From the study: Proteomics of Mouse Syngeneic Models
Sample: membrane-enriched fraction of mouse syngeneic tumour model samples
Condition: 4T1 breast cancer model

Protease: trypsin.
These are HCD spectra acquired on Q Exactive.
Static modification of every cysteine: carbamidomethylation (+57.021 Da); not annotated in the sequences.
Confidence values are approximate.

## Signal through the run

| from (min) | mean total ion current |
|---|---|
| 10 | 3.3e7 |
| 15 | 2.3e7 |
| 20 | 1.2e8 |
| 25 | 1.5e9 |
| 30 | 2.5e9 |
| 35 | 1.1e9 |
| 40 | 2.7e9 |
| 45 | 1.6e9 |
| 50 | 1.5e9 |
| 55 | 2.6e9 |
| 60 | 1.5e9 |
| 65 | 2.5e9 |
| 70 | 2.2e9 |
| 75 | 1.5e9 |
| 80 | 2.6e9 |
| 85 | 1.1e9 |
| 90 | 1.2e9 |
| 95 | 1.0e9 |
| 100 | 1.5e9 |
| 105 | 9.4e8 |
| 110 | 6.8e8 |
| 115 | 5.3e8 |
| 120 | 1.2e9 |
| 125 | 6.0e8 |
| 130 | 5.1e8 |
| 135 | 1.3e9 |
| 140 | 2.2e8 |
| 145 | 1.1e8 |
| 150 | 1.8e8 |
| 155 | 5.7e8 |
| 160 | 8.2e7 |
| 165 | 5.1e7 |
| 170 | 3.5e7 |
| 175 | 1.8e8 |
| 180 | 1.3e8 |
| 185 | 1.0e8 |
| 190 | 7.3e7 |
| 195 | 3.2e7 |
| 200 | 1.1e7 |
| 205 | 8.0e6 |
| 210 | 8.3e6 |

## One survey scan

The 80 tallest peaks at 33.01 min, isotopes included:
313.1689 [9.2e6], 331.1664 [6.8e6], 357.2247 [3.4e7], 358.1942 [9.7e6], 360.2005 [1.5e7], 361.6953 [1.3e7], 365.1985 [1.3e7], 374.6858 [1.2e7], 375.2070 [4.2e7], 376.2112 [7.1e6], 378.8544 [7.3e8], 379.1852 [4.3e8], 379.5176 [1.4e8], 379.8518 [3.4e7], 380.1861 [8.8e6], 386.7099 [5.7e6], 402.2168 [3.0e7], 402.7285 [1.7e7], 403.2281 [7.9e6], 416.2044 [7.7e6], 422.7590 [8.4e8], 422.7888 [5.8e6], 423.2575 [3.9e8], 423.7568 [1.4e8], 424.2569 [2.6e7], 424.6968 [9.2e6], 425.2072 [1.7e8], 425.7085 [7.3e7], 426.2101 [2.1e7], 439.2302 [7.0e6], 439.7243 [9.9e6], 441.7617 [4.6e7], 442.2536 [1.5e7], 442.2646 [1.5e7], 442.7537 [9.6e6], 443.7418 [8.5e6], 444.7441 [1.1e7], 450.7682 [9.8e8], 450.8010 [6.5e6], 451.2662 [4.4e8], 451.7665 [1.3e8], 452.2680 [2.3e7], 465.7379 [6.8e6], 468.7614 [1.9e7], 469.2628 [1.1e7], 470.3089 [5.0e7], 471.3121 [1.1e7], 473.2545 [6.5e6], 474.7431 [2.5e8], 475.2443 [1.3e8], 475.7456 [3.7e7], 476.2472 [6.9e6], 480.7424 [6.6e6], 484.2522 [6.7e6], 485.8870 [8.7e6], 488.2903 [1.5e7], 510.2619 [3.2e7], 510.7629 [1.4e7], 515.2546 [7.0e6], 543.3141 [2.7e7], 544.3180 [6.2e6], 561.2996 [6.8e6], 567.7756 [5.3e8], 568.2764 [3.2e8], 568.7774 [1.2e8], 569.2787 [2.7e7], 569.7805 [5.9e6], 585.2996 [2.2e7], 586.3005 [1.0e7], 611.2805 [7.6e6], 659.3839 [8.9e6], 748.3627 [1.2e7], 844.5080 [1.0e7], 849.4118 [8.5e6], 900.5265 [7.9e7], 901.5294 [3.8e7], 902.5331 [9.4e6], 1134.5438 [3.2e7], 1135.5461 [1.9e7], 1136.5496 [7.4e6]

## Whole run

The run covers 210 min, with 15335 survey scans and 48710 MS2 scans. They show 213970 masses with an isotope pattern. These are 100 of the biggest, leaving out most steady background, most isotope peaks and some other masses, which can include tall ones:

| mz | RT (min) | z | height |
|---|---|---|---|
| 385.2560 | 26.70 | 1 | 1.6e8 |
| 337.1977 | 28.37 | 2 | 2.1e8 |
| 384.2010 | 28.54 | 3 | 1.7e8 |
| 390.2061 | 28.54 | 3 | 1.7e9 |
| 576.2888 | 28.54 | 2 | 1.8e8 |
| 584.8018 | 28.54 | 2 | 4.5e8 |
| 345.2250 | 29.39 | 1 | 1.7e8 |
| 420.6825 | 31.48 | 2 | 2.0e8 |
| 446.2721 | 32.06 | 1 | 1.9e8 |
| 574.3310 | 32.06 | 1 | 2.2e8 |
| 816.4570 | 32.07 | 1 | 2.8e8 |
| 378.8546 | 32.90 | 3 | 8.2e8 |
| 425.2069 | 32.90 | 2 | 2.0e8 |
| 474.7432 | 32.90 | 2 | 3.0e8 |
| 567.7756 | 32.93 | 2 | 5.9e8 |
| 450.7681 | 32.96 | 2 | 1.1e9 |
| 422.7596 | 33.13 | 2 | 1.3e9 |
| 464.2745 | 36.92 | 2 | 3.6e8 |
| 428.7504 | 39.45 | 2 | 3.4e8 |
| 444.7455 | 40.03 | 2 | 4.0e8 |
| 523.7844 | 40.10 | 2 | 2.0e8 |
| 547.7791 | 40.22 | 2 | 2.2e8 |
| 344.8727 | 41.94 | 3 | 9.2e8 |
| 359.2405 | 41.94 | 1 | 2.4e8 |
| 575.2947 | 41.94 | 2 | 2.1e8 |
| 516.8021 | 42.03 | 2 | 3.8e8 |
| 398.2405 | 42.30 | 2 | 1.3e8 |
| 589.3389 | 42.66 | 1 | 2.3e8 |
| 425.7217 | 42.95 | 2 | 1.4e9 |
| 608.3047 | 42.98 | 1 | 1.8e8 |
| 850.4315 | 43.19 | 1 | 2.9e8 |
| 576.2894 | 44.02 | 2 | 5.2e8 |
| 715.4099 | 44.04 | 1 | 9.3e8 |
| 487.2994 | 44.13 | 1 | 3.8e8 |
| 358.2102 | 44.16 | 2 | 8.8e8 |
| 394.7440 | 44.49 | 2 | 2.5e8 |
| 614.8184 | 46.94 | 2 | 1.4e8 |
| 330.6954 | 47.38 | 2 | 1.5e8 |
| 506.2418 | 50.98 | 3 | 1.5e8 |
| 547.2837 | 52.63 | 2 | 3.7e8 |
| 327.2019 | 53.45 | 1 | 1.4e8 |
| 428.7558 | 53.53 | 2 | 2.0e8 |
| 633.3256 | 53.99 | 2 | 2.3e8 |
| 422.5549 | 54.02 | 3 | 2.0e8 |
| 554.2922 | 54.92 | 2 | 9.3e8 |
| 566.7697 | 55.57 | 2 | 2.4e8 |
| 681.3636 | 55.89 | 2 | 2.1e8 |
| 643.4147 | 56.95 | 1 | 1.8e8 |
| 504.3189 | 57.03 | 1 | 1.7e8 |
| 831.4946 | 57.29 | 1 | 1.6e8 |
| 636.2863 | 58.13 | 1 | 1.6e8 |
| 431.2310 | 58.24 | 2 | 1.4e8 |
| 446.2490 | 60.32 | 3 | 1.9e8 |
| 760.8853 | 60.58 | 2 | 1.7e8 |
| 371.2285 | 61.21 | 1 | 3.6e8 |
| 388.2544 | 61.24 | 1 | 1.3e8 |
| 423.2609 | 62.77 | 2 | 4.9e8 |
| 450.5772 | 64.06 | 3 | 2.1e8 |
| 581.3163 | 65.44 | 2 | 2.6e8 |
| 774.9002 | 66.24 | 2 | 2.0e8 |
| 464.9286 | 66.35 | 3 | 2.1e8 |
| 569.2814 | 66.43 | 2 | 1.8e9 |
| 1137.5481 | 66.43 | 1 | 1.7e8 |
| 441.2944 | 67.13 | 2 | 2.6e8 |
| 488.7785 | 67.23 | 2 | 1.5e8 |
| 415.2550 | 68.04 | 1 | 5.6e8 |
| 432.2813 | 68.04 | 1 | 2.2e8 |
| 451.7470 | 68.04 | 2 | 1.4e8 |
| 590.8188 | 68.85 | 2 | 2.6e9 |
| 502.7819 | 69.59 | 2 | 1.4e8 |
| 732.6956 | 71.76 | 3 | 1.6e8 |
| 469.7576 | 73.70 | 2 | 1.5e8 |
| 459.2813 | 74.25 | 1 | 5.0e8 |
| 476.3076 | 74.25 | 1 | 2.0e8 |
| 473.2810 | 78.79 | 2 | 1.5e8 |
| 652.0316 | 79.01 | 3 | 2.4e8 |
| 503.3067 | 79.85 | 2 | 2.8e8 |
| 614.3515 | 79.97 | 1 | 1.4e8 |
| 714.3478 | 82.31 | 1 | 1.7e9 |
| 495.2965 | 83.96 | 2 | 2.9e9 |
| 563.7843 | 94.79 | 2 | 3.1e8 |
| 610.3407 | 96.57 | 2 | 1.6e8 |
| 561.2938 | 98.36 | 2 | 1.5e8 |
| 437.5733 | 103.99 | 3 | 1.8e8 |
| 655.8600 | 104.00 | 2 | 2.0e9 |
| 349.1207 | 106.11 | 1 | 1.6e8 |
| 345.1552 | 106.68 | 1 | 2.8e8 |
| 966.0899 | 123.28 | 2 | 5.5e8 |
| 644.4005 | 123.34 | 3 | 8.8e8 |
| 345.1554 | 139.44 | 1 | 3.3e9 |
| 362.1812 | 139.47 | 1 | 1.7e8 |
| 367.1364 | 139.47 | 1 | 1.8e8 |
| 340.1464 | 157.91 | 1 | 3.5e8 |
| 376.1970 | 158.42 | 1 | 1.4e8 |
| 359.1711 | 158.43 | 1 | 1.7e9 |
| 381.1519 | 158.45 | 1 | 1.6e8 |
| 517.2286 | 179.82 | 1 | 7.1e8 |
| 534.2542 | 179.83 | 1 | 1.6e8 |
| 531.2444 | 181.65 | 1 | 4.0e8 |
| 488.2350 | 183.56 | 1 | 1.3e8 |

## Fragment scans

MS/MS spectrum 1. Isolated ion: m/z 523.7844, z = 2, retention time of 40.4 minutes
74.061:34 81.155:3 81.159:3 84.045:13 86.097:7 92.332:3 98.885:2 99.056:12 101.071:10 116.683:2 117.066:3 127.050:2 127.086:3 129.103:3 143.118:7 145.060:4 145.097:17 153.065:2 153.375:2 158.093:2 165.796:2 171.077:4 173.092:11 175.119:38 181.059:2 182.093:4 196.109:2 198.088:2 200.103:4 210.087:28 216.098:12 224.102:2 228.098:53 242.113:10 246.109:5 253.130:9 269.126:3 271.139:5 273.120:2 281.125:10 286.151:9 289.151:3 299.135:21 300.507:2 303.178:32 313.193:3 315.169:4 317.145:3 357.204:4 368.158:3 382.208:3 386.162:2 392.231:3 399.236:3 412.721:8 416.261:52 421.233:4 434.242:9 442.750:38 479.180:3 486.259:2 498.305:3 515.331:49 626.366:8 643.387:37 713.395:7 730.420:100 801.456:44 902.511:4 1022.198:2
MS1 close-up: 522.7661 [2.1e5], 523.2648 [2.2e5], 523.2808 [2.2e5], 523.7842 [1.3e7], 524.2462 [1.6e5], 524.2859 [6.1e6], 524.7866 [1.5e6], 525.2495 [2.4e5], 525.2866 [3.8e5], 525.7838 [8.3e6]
Assignment: GSTASQVLQR
How sure: high
Source protein: Solute carrier family 25 member 3 (Slc25a3, Q8VEM8)
Ions assigned: 175.119: y1; 303.178: y2; 416.261: y3; 515.331: y4; 643.387: y5; 730.420: y6; 801.456: y7; 902.511: y8; 145.060: b2; 246.109: b3; 317.145: b4; 158.093: y1-17; 286.151: y2-17; 399.236: y3-17; 498.305: y4-17; 626.366: y5-17; 713.395: y6-17; 357.204: y6-17^2; 392.231: y7-18^2; 442.750: y8-18^2; 127.050: b2-18; 228.098: b3-18; 299.135: b4-18; 386.162: b5-18; 117.066: a2; 289.151: a4; 145.097: TA-28 internal; 173.092: TA internal; 198.088: SQ-18 internal; 216.098: SQ internal; 315.169: SQV internal; 74.061: imm. T; 84.045: imm. Q-17; 86.097: imm. L/I; 101.071: imm. Q

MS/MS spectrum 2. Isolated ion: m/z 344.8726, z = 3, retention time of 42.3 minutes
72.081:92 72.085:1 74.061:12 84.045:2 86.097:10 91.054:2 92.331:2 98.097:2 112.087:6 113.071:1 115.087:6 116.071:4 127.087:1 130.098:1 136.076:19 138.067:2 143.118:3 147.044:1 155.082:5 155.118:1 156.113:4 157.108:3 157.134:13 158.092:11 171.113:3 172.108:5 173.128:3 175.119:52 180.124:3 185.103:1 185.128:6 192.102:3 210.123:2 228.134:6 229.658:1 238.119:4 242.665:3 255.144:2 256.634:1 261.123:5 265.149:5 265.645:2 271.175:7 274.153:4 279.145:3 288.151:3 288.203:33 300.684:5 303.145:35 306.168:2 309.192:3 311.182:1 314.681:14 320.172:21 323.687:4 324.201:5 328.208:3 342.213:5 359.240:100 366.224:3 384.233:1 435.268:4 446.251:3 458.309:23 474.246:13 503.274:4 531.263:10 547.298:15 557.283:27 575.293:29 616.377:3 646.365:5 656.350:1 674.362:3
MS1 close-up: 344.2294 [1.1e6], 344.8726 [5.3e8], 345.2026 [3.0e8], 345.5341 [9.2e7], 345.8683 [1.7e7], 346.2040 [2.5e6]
Assignment: YRPGTVALR
How sure: fairly high
Source protein: Histone H3.2 (H3c2, P84228) (or a close relative)
Ions assigned: 175.119: y1; 288.203: y2; 359.240: y3; 180.124: y3^2; 458.309: y4; 229.658: y4^2; 616.377: y6; 435.268: y8^2; 320.172: b2; 474.246: b4; 575.293: b5; 288.151: b5^2; 674.362: b6; 157.108: y1-18; 158.092: y1-17; 271.175: y2-17; 342.213: y3-17; 303.145: b2-17; 557.283: b5-18; 279.145: b5-18^2; 656.350: b6-18; 446.251: a4; 547.298: a5; 646.365: a6; 127.087: PG-28 internal; 143.118: VA-28 internal; 155.082: PG internal; 157.134: AL-28 internal; 171.113: VA internal; 185.128: AL internal; 311.182: RPG internal; 72.081: imm. V; 74.061: imm. T; 86.097: imm. L/I; 112.087: imm. R-17; 136.076: imm. Y

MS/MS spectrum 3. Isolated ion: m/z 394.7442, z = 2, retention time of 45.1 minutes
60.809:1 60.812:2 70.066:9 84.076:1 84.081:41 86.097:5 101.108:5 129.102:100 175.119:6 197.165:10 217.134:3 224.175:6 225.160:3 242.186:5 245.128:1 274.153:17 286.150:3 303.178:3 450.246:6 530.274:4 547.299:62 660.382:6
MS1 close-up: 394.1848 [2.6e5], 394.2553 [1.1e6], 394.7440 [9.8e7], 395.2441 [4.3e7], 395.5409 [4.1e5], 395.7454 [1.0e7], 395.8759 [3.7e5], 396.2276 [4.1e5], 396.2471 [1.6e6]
Assignment: KIAAMVR
How sure: fairly high
Source protein: Dynein axonemal heavy chain 11 (Dnah11, E9Q7N9)
Ions assigned: 175.119: y1; 547.299: y5; 274.153: y5^2; 660.382: y6; 242.186: b2; 530.274: y5-17; 224.175: b2-18; 225.160: b2-17; 101.108: a1; 84.081: imm. K-17; 86.097: imm. L/I

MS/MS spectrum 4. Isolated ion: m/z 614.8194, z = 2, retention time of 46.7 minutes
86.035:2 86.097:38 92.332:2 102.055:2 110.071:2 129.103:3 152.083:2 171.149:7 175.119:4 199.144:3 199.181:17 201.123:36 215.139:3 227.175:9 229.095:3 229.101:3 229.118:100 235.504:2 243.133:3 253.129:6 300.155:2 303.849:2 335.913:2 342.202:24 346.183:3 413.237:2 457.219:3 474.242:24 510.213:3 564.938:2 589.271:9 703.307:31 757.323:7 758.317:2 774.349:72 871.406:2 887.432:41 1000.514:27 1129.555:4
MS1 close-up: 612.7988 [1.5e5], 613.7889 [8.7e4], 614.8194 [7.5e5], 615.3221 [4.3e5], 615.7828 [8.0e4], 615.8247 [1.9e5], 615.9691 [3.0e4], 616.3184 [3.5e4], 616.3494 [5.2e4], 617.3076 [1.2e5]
Assignment: VEIIANDQGNR
How sure: high
Source protein: Heat shock cognate 71 kDa protein (Hspa8, P63017) (or a close relative)
Ions assigned: 175.119: y1; 346.183: y3; 474.242: y4; 589.271: y5; 703.307: y6; 774.349: y7; 887.432: y8; 1000.514: y9; 1129.555: y10; 229.118: b2; 342.202: b3; 457.219: y4-17; 757.323: y7-17; 201.123: a2; 199.181: II-28 internal; 215.139: EI-28 internal; 227.175: II internal; 243.133: EI internal; 86.097: imm. L/I; 102.055: imm. E

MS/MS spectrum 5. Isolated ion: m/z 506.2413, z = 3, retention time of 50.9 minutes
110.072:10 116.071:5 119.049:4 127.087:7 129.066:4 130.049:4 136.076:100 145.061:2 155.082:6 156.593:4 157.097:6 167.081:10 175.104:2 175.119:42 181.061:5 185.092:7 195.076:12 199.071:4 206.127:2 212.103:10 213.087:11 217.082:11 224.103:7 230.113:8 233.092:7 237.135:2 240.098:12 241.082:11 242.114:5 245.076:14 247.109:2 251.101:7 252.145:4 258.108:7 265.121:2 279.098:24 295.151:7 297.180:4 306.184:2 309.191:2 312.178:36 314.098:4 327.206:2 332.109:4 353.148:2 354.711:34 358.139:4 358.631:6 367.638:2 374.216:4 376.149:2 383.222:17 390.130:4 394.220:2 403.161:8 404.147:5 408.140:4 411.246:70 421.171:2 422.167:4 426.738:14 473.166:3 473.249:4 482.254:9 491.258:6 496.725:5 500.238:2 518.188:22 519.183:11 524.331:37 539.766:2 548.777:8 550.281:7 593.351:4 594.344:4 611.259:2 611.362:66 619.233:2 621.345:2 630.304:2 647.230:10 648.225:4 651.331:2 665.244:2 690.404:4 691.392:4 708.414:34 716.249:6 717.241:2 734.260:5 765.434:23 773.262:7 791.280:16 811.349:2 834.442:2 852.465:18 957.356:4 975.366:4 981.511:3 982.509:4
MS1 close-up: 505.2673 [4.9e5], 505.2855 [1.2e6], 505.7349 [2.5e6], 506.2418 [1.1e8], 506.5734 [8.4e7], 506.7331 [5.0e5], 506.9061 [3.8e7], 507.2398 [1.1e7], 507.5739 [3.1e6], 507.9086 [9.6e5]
Assignment: QEYDESGPSIVHR
How sure: high
Source protein: Actin, cytoplasmic 2 (Actg1, P63260) (or a close relative)
Ions assigned: 175.119: y1; 312.178: y2; 156.593: y2^2; 411.246: y3; 206.127: y3^2; 524.331: y4; 611.362: y5; 306.184: y5^2; 708.414: y6; 354.711: y6^2; 765.434: y7; 383.222: y7^2; 852.465: y8; 426.738: y8^2; 981.511: y9; 491.258: y9^2; 548.777: y10^2; 630.304: y11^2; 258.108: b2; 421.171: b3; 665.244: b5; 295.151: y2-17; 394.220: y3-17; 593.351: y5-18; 297.180: y5-18^2; 690.404: y6-18; 691.392: y6-17; 374.216: y7-18^2; 482.254: y9-18^2; 539.766: y10-18^2; 240.098: b2-18; 241.082: b2-17; 403.161: b3-18; 404.147: b3-17; 518.188: b4-18; 647.230: b5-18; 734.260: b6-18; 791.280: b7-18; 975.366: b9-18; 230.113: a2; 500.238: precursor-18^3; 127.087: GP-28 internal; 145.061: SG internal; 155.082: GP internal; 157.097: PS-28 internal; 167.081: PS-18 internal; 185.092: PS internal; 199.071: ES-18 internal; 217.082: ES internal; 224.103: SGP-18 internal; 237.135: VH internal; 242.114: SGP internal; 245.076: DE internal; 251.101: YD-28 internal; 279.098: YD internal; 314.098: DES-18 internal; 332.109: DES internal; 390.130: EYD-18 internal; 408.140: EYD internal; 110.072: imm. H; 136.076: imm. Y; 982.509: y9 M+1

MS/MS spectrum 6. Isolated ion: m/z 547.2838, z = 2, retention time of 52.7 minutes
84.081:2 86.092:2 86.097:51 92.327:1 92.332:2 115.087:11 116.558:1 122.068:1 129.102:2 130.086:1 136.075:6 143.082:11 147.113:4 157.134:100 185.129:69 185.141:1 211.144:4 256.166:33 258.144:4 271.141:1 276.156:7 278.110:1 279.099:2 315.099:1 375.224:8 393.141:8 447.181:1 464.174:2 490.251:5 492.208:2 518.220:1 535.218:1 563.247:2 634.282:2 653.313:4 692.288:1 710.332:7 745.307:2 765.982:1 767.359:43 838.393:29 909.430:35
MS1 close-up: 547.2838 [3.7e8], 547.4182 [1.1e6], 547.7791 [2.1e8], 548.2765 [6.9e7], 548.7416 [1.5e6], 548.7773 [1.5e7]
Assignment: ALAAGGYDVEK
How sure: high
Source protein: Histone H1.5 (H1-5, P43276)
Ions assigned: 147.113: y1; 276.156: y2; 375.224: y3; 490.251: y4; 653.313: y5; 710.332: y6; 767.359: y7; 838.393: y8; 909.430: y9; 185.129: b2; 256.166: b3; 129.102: y1-18; 130.086: y1-17; 258.144: y2-18; 157.134: a2; 115.087: AA-28 internal; 143.082: AA internal; 279.099: YD internal; 393.141: GGYD internal; 84.081: imm. K-17; 86.097: imm. L/I; 136.075: imm. Y

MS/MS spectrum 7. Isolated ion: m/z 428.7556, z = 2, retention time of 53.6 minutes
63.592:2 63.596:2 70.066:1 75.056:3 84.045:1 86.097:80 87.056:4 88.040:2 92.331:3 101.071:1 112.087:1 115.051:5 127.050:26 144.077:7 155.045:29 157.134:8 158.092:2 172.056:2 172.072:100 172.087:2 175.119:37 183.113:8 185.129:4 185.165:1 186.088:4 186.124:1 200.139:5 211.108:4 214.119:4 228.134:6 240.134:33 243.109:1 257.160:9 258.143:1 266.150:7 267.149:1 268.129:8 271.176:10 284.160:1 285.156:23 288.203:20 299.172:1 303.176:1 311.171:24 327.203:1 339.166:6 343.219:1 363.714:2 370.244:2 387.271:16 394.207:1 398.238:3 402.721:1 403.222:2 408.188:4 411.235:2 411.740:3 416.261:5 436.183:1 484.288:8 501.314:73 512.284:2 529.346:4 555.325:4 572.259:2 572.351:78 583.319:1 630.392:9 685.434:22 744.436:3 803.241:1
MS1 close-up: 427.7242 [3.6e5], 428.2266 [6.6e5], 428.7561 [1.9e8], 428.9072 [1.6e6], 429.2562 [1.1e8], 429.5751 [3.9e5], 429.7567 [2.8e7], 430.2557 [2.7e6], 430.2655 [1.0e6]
Assignment: GNLANVIR
How sure: high
Source protein: ADP/ATP translocase 2 (Slc25a5, P51881) (or a close relative)
Ions assigned: 175.119: y1; 288.203: y2; 387.271: y3; 501.314: y4; 572.351: y5; 685.434: y6; 343.219: y6^2; 172.072: b2; 285.156: b3; 158.092: y1-17; 271.176: y2-17; 370.244: y3-17; 484.288: y4-17; 555.325: y5-17; 155.045: b2-17; 268.129: b3-17; 339.166: b4-17; 144.077: a2; 257.160: a3; 157.134: LA-28 internal; 185.129: LA internal; 186.088: AN internal; 186.124: NV-28 internal; 200.139: NL-28 internal; 214.119: NV internal; 228.134: NL internal; 299.172: NLA internal; 327.203: NVI internal; 398.238: LANV internal; 86.097: imm. L/I; 87.056: imm. N; 112.087: imm. R-17

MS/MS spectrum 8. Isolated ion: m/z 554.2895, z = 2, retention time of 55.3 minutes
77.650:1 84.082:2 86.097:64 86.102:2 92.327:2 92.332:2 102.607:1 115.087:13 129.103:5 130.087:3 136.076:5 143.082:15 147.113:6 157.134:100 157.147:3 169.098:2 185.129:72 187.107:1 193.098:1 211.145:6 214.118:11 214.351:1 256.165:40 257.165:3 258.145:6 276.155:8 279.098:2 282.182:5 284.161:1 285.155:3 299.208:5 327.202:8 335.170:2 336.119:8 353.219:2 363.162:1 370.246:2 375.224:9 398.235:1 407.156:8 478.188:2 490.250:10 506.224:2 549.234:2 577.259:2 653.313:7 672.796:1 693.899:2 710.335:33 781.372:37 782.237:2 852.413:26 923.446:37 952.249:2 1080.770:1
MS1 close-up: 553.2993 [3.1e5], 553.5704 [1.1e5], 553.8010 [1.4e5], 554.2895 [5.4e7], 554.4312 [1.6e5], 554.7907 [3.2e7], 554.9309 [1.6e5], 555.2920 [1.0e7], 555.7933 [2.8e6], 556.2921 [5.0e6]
Assignment: ALAAAGYDVEK
How sure: high
Source protein: Histone H1.4 (H1-4, P43274) (or a close relative)
Ions assigned: 147.113: y1; 276.155: y2; 375.224: y3; 490.250: y4; 653.313: y5; 710.335: y6; 781.372: y7; 852.413: y8; 923.446: y9; 185.129: b2; 256.165: b3; 327.202: b4; 398.235: b5; 129.103: y1-18; 130.087: y1-17; 258.145: y2-18; 157.134: a2; 299.208: a4; 370.246: a5; 115.087: AA-28 internal; 143.082: AA internal; 214.118: AAA internal; 279.098: YD internal; 336.119: GYD internal; 407.156: AGYD internal; 84.082: imm. K-17; 86.097: imm. L/I; 136.076: imm. Y

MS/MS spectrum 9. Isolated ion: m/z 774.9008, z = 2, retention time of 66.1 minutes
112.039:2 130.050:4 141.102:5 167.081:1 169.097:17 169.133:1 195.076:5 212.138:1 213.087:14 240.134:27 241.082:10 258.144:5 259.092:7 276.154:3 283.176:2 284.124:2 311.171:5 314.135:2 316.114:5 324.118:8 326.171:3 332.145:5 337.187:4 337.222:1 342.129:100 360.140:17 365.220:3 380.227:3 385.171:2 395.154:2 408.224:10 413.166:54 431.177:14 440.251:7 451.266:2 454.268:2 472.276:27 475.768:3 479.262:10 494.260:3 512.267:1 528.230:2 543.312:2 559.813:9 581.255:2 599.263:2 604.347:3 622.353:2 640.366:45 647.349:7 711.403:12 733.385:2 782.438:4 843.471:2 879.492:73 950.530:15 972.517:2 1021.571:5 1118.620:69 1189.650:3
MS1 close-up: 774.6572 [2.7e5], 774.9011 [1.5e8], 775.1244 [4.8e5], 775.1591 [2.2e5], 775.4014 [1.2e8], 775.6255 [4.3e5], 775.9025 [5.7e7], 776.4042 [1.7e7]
Assignment: (+42.01)-SETAPAAPAAPAPVEK
How sure: high
Source protein: Histone H1.3 (H1-3, P43277)
Ions assigned: 276.154: y2; 472.276: y4; 543.312: y5; 640.366: y6; 711.403: y7; 782.438: y8; 879.492: y9; 440.251: y9^2; 950.530: y10; 475.768: y10^2; 1021.571: y11; 1118.620: y12; 559.813: y12^2; 1189.650: y13; 130.050: b1; 259.092: b2; 360.140: b3; 431.177: b4; 528.230: b5; 599.263: b6; 258.144: y2-18; 454.268: y4-18; 622.353: y6-18; 241.082: b2-18; 342.129: b3-18; 413.166: b4-18; 581.255: b6-18; 332.145: a3; 141.102: AP-28 internal; 169.097: AP internal; 240.134: APA internal; 311.171: APAA internal; 326.171: PVE internal; 337.187: PAAP internal; 365.220: PAPV internal; 408.224: PAAPA internal; 479.262: PAAPAA internal; 494.260: PAPVE internal

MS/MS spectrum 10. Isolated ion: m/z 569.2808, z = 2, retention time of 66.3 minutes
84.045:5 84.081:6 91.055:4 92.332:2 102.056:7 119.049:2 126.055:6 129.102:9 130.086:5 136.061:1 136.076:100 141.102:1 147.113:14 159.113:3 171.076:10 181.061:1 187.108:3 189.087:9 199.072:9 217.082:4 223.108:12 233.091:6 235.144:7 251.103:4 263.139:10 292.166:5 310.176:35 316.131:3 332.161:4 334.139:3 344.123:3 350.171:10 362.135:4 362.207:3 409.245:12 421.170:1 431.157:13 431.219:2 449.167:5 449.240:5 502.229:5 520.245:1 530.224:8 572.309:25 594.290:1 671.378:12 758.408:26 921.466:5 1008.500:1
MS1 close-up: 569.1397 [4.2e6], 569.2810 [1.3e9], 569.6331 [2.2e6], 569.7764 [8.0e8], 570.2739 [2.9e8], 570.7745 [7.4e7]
Assignment: ESYSVYVYK
How sure: high
Source protein: Histone H2B type 1-C/E/G (H2bc4, Q6ZWY9) (or a close relative)
Ions assigned: 147.113: y1; 310.176: y2; 409.245: y3; 572.309: y4; 671.378: y5; 758.408: y6; 921.466: y7; 1008.500: y8; 217.082: b2; 129.102: y1-18; 130.086: y1-17; 292.166: y2-18; 199.072: b2-18; 362.135: b3-18; 449.167: b4-18; 102.056: a1; 189.087: a2; 159.113: SV-28 internal; 187.108: SV internal; 223.108: SY-28 internal; 233.091: SY-18 internal; 235.144: VY-28 internal; 251.103: SY internal; 263.139: VY internal; 332.161: YSV-18 internal; 350.171: YSV internal; 362.207: VYV internal; 449.240: SVYV internal; 84.045: imm. E-18; 84.081: imm. K-17; 136.076: imm. Y

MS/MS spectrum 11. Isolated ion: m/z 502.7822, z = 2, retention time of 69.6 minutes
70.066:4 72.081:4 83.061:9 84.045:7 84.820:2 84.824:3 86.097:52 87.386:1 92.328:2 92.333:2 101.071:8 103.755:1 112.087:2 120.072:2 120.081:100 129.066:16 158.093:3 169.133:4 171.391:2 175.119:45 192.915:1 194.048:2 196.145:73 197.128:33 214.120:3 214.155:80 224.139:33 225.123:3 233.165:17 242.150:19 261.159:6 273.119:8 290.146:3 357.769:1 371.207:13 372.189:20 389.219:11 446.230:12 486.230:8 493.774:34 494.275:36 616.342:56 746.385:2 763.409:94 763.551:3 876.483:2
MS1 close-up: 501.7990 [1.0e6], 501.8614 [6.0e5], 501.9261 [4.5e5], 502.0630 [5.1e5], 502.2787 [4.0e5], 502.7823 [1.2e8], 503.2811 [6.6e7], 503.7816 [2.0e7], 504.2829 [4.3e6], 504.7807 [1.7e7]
Assignment: QIFLGGVDR
How sure: high
Source protein: ADP/ATP translocase 1 (Slc25a4, P48962)
Ions assigned: 175.119: y1; 290.146: y2; 446.230: y4; 763.409: y7; 876.483: y8; 242.150: b2; 389.219: b3; 616.342: b6; 158.093: y1-17; 273.119: y2-17; 486.230: y5-17; 746.385: y7-17; 224.139: b2-18; 225.123: b2-17; 371.207: b3-18; 372.189: b3-17; 101.071: a1; 214.155: a2; 493.774: precursor-18^2; 494.275: precursor-17^2; 214.120: GGV internal; 233.165: IF-28 internal; 261.159: IF internal; 72.081: imm. V; 84.045: imm. Q-17; 86.097: imm. L/I; 112.087: imm. R-17; 120.081: imm. F

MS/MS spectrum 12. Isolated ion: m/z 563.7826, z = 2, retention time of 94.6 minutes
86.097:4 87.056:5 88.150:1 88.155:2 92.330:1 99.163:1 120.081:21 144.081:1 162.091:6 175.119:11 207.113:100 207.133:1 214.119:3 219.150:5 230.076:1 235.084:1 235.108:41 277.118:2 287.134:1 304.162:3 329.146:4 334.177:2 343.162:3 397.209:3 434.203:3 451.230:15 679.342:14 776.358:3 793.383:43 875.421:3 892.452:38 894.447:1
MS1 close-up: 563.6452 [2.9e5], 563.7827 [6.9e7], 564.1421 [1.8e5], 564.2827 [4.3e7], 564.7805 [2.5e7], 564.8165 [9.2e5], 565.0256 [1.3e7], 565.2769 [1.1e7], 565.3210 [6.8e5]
Assignment: FSVKM(+15.99)VEDR
How sure: medium
Source protein: Cilia and flagella associated protein 100 (Cfap100, A0A0N4SUU7), if the peptide is right
Ions assigned: 175.119: y1; 793.383: y6; 892.452: y7; 235.108: b2; 334.177: b3; 776.358: y6-17; 875.421: y7-17; 207.113: a2; 120.081: imm. F

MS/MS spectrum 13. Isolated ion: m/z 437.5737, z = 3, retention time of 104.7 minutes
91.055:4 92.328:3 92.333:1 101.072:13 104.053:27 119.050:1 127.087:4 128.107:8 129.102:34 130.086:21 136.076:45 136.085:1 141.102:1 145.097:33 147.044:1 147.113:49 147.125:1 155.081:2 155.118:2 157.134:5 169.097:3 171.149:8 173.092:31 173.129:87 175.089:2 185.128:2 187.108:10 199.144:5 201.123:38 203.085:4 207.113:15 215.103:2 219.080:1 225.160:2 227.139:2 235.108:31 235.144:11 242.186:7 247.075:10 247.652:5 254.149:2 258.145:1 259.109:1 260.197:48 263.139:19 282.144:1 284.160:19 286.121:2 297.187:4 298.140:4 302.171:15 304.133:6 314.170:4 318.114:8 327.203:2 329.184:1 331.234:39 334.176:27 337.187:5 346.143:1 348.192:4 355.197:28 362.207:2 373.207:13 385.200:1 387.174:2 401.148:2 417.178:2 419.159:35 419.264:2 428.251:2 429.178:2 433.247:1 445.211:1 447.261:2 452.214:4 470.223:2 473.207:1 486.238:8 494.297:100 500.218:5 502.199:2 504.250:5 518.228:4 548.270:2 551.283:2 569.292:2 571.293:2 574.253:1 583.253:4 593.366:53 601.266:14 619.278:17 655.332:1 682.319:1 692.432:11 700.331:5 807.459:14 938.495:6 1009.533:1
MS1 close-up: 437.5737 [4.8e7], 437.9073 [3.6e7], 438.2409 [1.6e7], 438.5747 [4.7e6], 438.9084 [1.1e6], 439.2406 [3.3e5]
Assignment: TVTAMDVVYALK
How sure: high
Source protein: Histone H4 (H4c1, P62806)
Ions assigned: 147.113: y1; 260.197: y2; 331.234: y3; 494.297: y4; 247.652: y4^2; 593.366: y5; 297.187: y5^2; 692.432: y6; 807.459: y7; 938.495: y8; 1009.533: y9; 337.187: y9^3; 201.123: b2; 302.171: b3; 373.207: b4; 504.250: b5; 619.278: b6; 129.102: y1-18; 130.086: y1-17; 242.186: y2-18; 284.160: b3-18; 355.197: b4-18; 486.238: b5-18; 601.266: b6-18; 700.331: b7-18; 173.129: a2; 145.097: TA-28 internal; 155.081: TA-18 internal; 157.134: AL-28 internal; 171.149: VV-28 internal; 173.092: TA internal; 175.089: AM-28 internal; 185.128: AL internal; 187.108: DV-28 internal; 199.144: VV internal; 203.085: AM internal; 207.113: YA-28 internal; 215.103: DV internal; 219.080: MD-28 internal; 235.108: YA internal; 235.144: VY-28 internal; 247.075: MD internal; 263.139: VY internal; 286.121: TAM-18 internal; 304.133: TAM internal; 314.170: DVV internal; 318.114: AMD internal; 334.176: VYA internal; 346.143: MDV internal; 348.192: YAL internal; 362.207: VVY internal; 417.178: AMDV internal; 419.159: TAMD internal; 433.247: VVYA internal; 445.211: MDVV internal; 447.261: VYAL internal; 104.053: imm. M; 136.076: imm. Y

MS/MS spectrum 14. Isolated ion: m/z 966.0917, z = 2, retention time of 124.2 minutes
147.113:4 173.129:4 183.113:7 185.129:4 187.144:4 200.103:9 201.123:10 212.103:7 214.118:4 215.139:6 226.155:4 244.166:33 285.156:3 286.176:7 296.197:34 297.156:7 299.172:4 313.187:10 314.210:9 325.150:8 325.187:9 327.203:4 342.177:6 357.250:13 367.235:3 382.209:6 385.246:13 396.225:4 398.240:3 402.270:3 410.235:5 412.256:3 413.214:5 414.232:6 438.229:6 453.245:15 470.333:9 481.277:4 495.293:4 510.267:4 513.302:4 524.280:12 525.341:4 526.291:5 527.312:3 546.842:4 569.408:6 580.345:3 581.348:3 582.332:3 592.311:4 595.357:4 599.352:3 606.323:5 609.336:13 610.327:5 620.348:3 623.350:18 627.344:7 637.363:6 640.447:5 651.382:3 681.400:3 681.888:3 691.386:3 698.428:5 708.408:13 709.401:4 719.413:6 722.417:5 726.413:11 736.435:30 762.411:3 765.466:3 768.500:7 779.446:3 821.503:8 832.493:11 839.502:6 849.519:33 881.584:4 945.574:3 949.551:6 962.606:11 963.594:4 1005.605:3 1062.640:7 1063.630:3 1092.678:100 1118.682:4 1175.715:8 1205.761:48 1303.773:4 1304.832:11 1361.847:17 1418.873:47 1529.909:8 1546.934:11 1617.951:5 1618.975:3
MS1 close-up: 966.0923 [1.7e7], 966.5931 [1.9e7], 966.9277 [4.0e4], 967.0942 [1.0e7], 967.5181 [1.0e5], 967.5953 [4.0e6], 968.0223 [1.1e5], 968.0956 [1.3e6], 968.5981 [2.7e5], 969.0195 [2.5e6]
Assignment: VTIAQGGVLPNIQAVLLPK
How sure: high
Source protein: Histone H2AX (H2ax, P27661) (or a close relative)
Ions assigned: 147.113: y1; 244.166: y2; 357.250: y3; 470.333: y4; 569.408: y5; 640.447: y6; 768.500: y7; 881.584: y8; 1092.678: y10; 546.842: y10^2; 1205.761: y11; 1304.832: y12; 1361.847: y13; 1418.873: y14; 1546.934: y15; 1617.951: y16; 201.123: b2; 314.210: b3; 385.246: b4; 513.302: b5; 627.344: b7; 726.413: b8; 839.502: b9; 226.155: y2-18; 1529.909: y15-17; 183.113: b2-18; 296.197: b3-18; 367.235: b4-18; 495.293: b5-18; 609.336: b7-18; 610.327: b7-17; 708.408: b8-18; 173.129: a2; 599.352: a7; 185.129: IA internal; 187.144: TI-28 internal; 200.103: AQ internal; 212.103: PN internal; 214.118: GGV internal; 215.139: TI internal; 286.176: TIA internal; 299.172: QAV internal; 313.187: IAQ internal; 325.187: LPN internal; 327.203: GGVL internal; 342.177: QGGV internal; 412.256: IQAV internal; 414.232: TIAQ internal; 453.245: PNIQ internal; 524.280: PNIQA internal; 623.350: PNIQAV internal

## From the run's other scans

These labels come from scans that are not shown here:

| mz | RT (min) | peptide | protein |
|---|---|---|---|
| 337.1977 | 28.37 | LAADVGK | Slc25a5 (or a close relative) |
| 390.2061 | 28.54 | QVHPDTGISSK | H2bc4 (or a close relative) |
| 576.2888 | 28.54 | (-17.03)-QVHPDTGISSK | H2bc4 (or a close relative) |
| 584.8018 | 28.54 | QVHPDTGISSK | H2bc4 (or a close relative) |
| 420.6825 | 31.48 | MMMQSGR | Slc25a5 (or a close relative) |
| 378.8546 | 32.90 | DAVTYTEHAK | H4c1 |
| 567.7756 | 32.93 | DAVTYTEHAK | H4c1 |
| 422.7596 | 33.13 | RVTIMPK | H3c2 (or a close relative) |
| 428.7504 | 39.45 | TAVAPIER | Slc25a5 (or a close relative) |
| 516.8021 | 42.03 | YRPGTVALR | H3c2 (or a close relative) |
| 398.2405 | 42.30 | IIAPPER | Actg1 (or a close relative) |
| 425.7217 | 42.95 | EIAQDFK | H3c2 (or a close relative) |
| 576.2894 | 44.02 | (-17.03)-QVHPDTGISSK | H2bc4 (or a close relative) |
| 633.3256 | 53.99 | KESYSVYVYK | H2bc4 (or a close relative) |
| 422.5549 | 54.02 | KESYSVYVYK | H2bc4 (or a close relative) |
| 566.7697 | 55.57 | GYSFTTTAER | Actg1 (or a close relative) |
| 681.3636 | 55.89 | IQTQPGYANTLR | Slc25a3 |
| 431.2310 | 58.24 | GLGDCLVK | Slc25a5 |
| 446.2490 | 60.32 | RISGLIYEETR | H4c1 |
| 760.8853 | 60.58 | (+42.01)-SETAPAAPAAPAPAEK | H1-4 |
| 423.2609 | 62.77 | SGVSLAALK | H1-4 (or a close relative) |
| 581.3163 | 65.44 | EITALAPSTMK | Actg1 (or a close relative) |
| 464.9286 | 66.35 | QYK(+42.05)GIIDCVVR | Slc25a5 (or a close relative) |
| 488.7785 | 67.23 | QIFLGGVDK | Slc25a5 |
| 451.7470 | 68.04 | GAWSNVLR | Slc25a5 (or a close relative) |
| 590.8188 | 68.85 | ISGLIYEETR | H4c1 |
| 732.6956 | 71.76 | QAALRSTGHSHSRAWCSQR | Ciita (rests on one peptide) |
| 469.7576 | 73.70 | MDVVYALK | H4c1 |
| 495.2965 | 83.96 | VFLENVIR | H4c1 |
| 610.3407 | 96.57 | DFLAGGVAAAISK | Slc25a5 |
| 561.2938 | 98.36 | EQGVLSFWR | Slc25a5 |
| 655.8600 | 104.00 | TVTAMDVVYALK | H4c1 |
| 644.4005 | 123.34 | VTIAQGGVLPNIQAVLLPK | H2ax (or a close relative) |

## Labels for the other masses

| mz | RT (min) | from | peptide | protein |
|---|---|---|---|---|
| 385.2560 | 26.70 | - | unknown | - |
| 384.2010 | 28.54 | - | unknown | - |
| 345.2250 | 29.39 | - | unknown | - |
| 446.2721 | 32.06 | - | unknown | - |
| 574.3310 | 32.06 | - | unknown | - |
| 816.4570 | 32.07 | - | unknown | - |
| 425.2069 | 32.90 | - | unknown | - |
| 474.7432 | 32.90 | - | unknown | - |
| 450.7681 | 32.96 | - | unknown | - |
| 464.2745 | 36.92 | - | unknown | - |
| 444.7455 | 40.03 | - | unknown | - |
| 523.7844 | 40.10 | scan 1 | GSTASQVLQR | Slc25a3 |
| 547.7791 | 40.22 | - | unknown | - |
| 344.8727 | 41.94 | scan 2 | YRPGTVALR | H3c2 (or a close relative) |
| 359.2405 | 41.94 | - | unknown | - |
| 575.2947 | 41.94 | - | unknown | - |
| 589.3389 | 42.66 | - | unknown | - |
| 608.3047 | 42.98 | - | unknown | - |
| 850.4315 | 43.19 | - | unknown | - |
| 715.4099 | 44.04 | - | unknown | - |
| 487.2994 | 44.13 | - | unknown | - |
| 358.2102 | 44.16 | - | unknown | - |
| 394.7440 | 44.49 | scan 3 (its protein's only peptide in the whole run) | KIAAMVR | Dnah11 (rests on one peptide) |
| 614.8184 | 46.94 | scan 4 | VEIIANDQGNR | Hspa8 (or a close relative) |
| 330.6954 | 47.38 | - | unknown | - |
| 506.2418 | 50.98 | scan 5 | QEYDESGPSIVHR | Actg1 (or a close relative) |
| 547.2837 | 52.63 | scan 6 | ALAAGGYDVEK | H1-5 |
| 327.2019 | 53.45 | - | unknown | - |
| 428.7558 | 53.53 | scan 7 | GNLANVIR | Slc25a5 (or a close relative) |
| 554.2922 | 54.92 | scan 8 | ALAAAGYDVEK | H1-4 (or a close relative) |
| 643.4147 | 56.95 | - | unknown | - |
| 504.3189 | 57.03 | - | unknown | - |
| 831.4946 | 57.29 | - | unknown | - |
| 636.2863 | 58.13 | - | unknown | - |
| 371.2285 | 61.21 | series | probably an ethoxylated polymer, in a series 44.026 Da apart in neutral mass | - |
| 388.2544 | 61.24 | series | probably an ethoxylated polymer, in a series 44.026 Da apart in neutral mass | - |
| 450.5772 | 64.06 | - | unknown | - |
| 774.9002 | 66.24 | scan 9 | (+42.01)-SETAPAAPAAPAPVEK | H1-3 |
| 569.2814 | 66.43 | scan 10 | ESYSVYVYK | H2bc4 (or a close relative) |
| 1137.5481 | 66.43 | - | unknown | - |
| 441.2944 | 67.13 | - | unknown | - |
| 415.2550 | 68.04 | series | probably an ethoxylated polymer, in a series 44.026 Da apart in neutral mass | - |
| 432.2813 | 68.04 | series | probably an ethoxylated polymer, in a series 44.026 Da apart in neutral mass | - |
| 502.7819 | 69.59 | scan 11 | QIFLGGVDR | Slc25a4 |
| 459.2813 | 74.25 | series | probably an ethoxylated polymer, in a series 44.026 Da apart in neutral mass | - |
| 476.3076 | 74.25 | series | probably an ethoxylated polymer, in a series 44.026 Da apart in neutral mass | - |
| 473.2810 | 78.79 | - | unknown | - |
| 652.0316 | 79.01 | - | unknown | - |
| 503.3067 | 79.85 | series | probably an ethoxylated polymer, in a series 44.026 Da apart in neutral mass | - |
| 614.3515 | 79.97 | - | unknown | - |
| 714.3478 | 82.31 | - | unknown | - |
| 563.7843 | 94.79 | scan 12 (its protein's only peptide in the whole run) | FSVKM(+15.99)VEDR (uncertain) | Cfap100, if the peptide is right (rests on one peptide) |
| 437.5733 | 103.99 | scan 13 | TVTAMDVVYALK | H4c1 |
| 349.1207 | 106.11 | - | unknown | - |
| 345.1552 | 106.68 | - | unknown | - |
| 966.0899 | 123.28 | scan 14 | VTIAQGGVLPNIQAVLLPK | H2ax (or a close relative) |
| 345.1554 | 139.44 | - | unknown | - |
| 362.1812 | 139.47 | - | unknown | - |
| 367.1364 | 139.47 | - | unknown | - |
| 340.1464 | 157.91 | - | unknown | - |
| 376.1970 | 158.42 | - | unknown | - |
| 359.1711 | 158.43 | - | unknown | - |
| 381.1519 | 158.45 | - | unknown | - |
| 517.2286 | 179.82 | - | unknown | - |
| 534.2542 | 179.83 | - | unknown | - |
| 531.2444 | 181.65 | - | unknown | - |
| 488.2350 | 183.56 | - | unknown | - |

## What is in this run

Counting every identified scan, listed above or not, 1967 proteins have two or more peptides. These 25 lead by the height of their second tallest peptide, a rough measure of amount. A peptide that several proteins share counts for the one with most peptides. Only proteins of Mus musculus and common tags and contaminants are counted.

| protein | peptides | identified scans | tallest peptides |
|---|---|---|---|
| Histone H4 (H4c1, P62806) | 21 | 144 | 2.9e9 2.6e9 2.0e9 |
| Histone H2B type 1-C/E/G (H2bc4, Q6ZWY9) (or a close relative) | 16 | 138 | 2.3e9 1.8e9 1.7e9 |
| Histone H2AX (H2ax, P27661) | 22 | 104 | 2.4e9 1.5e9 8.8e8 |
| Histone H3.2 (H3c2, P84228) | 24 | 211 | 1.4e9 1.4e9 1.3e9 |
| Histone H1.4 (H1-4, P43274) | 14 | 35 | 9.3e8 4.9e8 3.3e8 |
| Actin, cytoplasmic 2 (Actg1, P63260) | 32 | 187 | 2.6e8 2.6e8 2.4e8 |
| Histone H1.5 (H1-5, P43276) | 10 | 31 | 3.7e8 2.6e8 1.0e8 |
| ADP/ATP translocase 2 (Slc25a5, P51881) | 31 | 115 | 3.4e8 2.1e8 2.1e8 |
| Solute carrier family 25 member 3 (Slc25a3, Q8VEM8) | 25 | 83 | 2.1e8 2.0e8 1.2e8 |
| Histone H1.3 (H1-3, P43277) | 4 | 13 | 5.2e8 2.0e8 8.9e5 |
| Annexin A2 (Anxa2, P07356) | 29 | 84 | 1.3e8 1.1e8 7.8e7 |
| ADP/ATP translocase 1 (Slc25a4, P48962) | 10 | 33 | 1.4e8 1.1e8 8.3e7 |
| Histone H1.2 (H1-2, P15864) | 4 | 13 | 1.3e8 1.1e8 6.4e6 |
| Large ribosomal subunit protein uL4 (Rpl4, Q9D8E6) | 28 | 79 | 1.1e8 7.5e7 5.3e7 |
| Ubiquitin-ribosomal protein eS31 fusion protein (Rps27a, P62983) | 9 | 42 | 7.2e7 7.2e7 3.4e7 |
| Large ribosomal subunit protein uL30 (Rpl7, P14148) | 19 | 42 | 7.2e7 6.9e7 6.3e7 |
| Ras-related protein Rab-1A (Rab1a, P62821) | 17 | 44 | 7.9e7 6.8e7 3.6e7 |
| Nucleophosmin (Npm1, Q61937) | 13 | 50 | 8.1e7 6.7e7 6.0e7 |
| Leucine-rich repeat-containing protein 59 (Lrrc59, Q922Q8) | 17 | 41 | 8.0e7 6.4e7 6.2e7 |
| Calnexin (Canx, P35564) | 42 | 113 | 7.6e7 6.3e7 6.3e7 |
| Large ribosomal subunit protein eL6 (Rpl6, P47911) | 14 | 49 | 6.7e7 6.3e7 5.6e7 |
| Integrin beta-1 (Itgb1, P09055) | 37 | 108 | 6.4e7 6.2e7 6.2e7 |
| Prohibitin-2 (Phb2, O35129) | 21 | 59 | 8.7e7 6.2e7 5.9e7 |
| Nucleolin (Ncl, P09405) | 29 | 79 | 7.3e7 6.1e7 5.8e7 |
| Non-selective voltage-gated ion channel VDAC1 (Vdac1, Q60932) | 17 | 71 | 6.9e7 6.1e7 5.8e7 |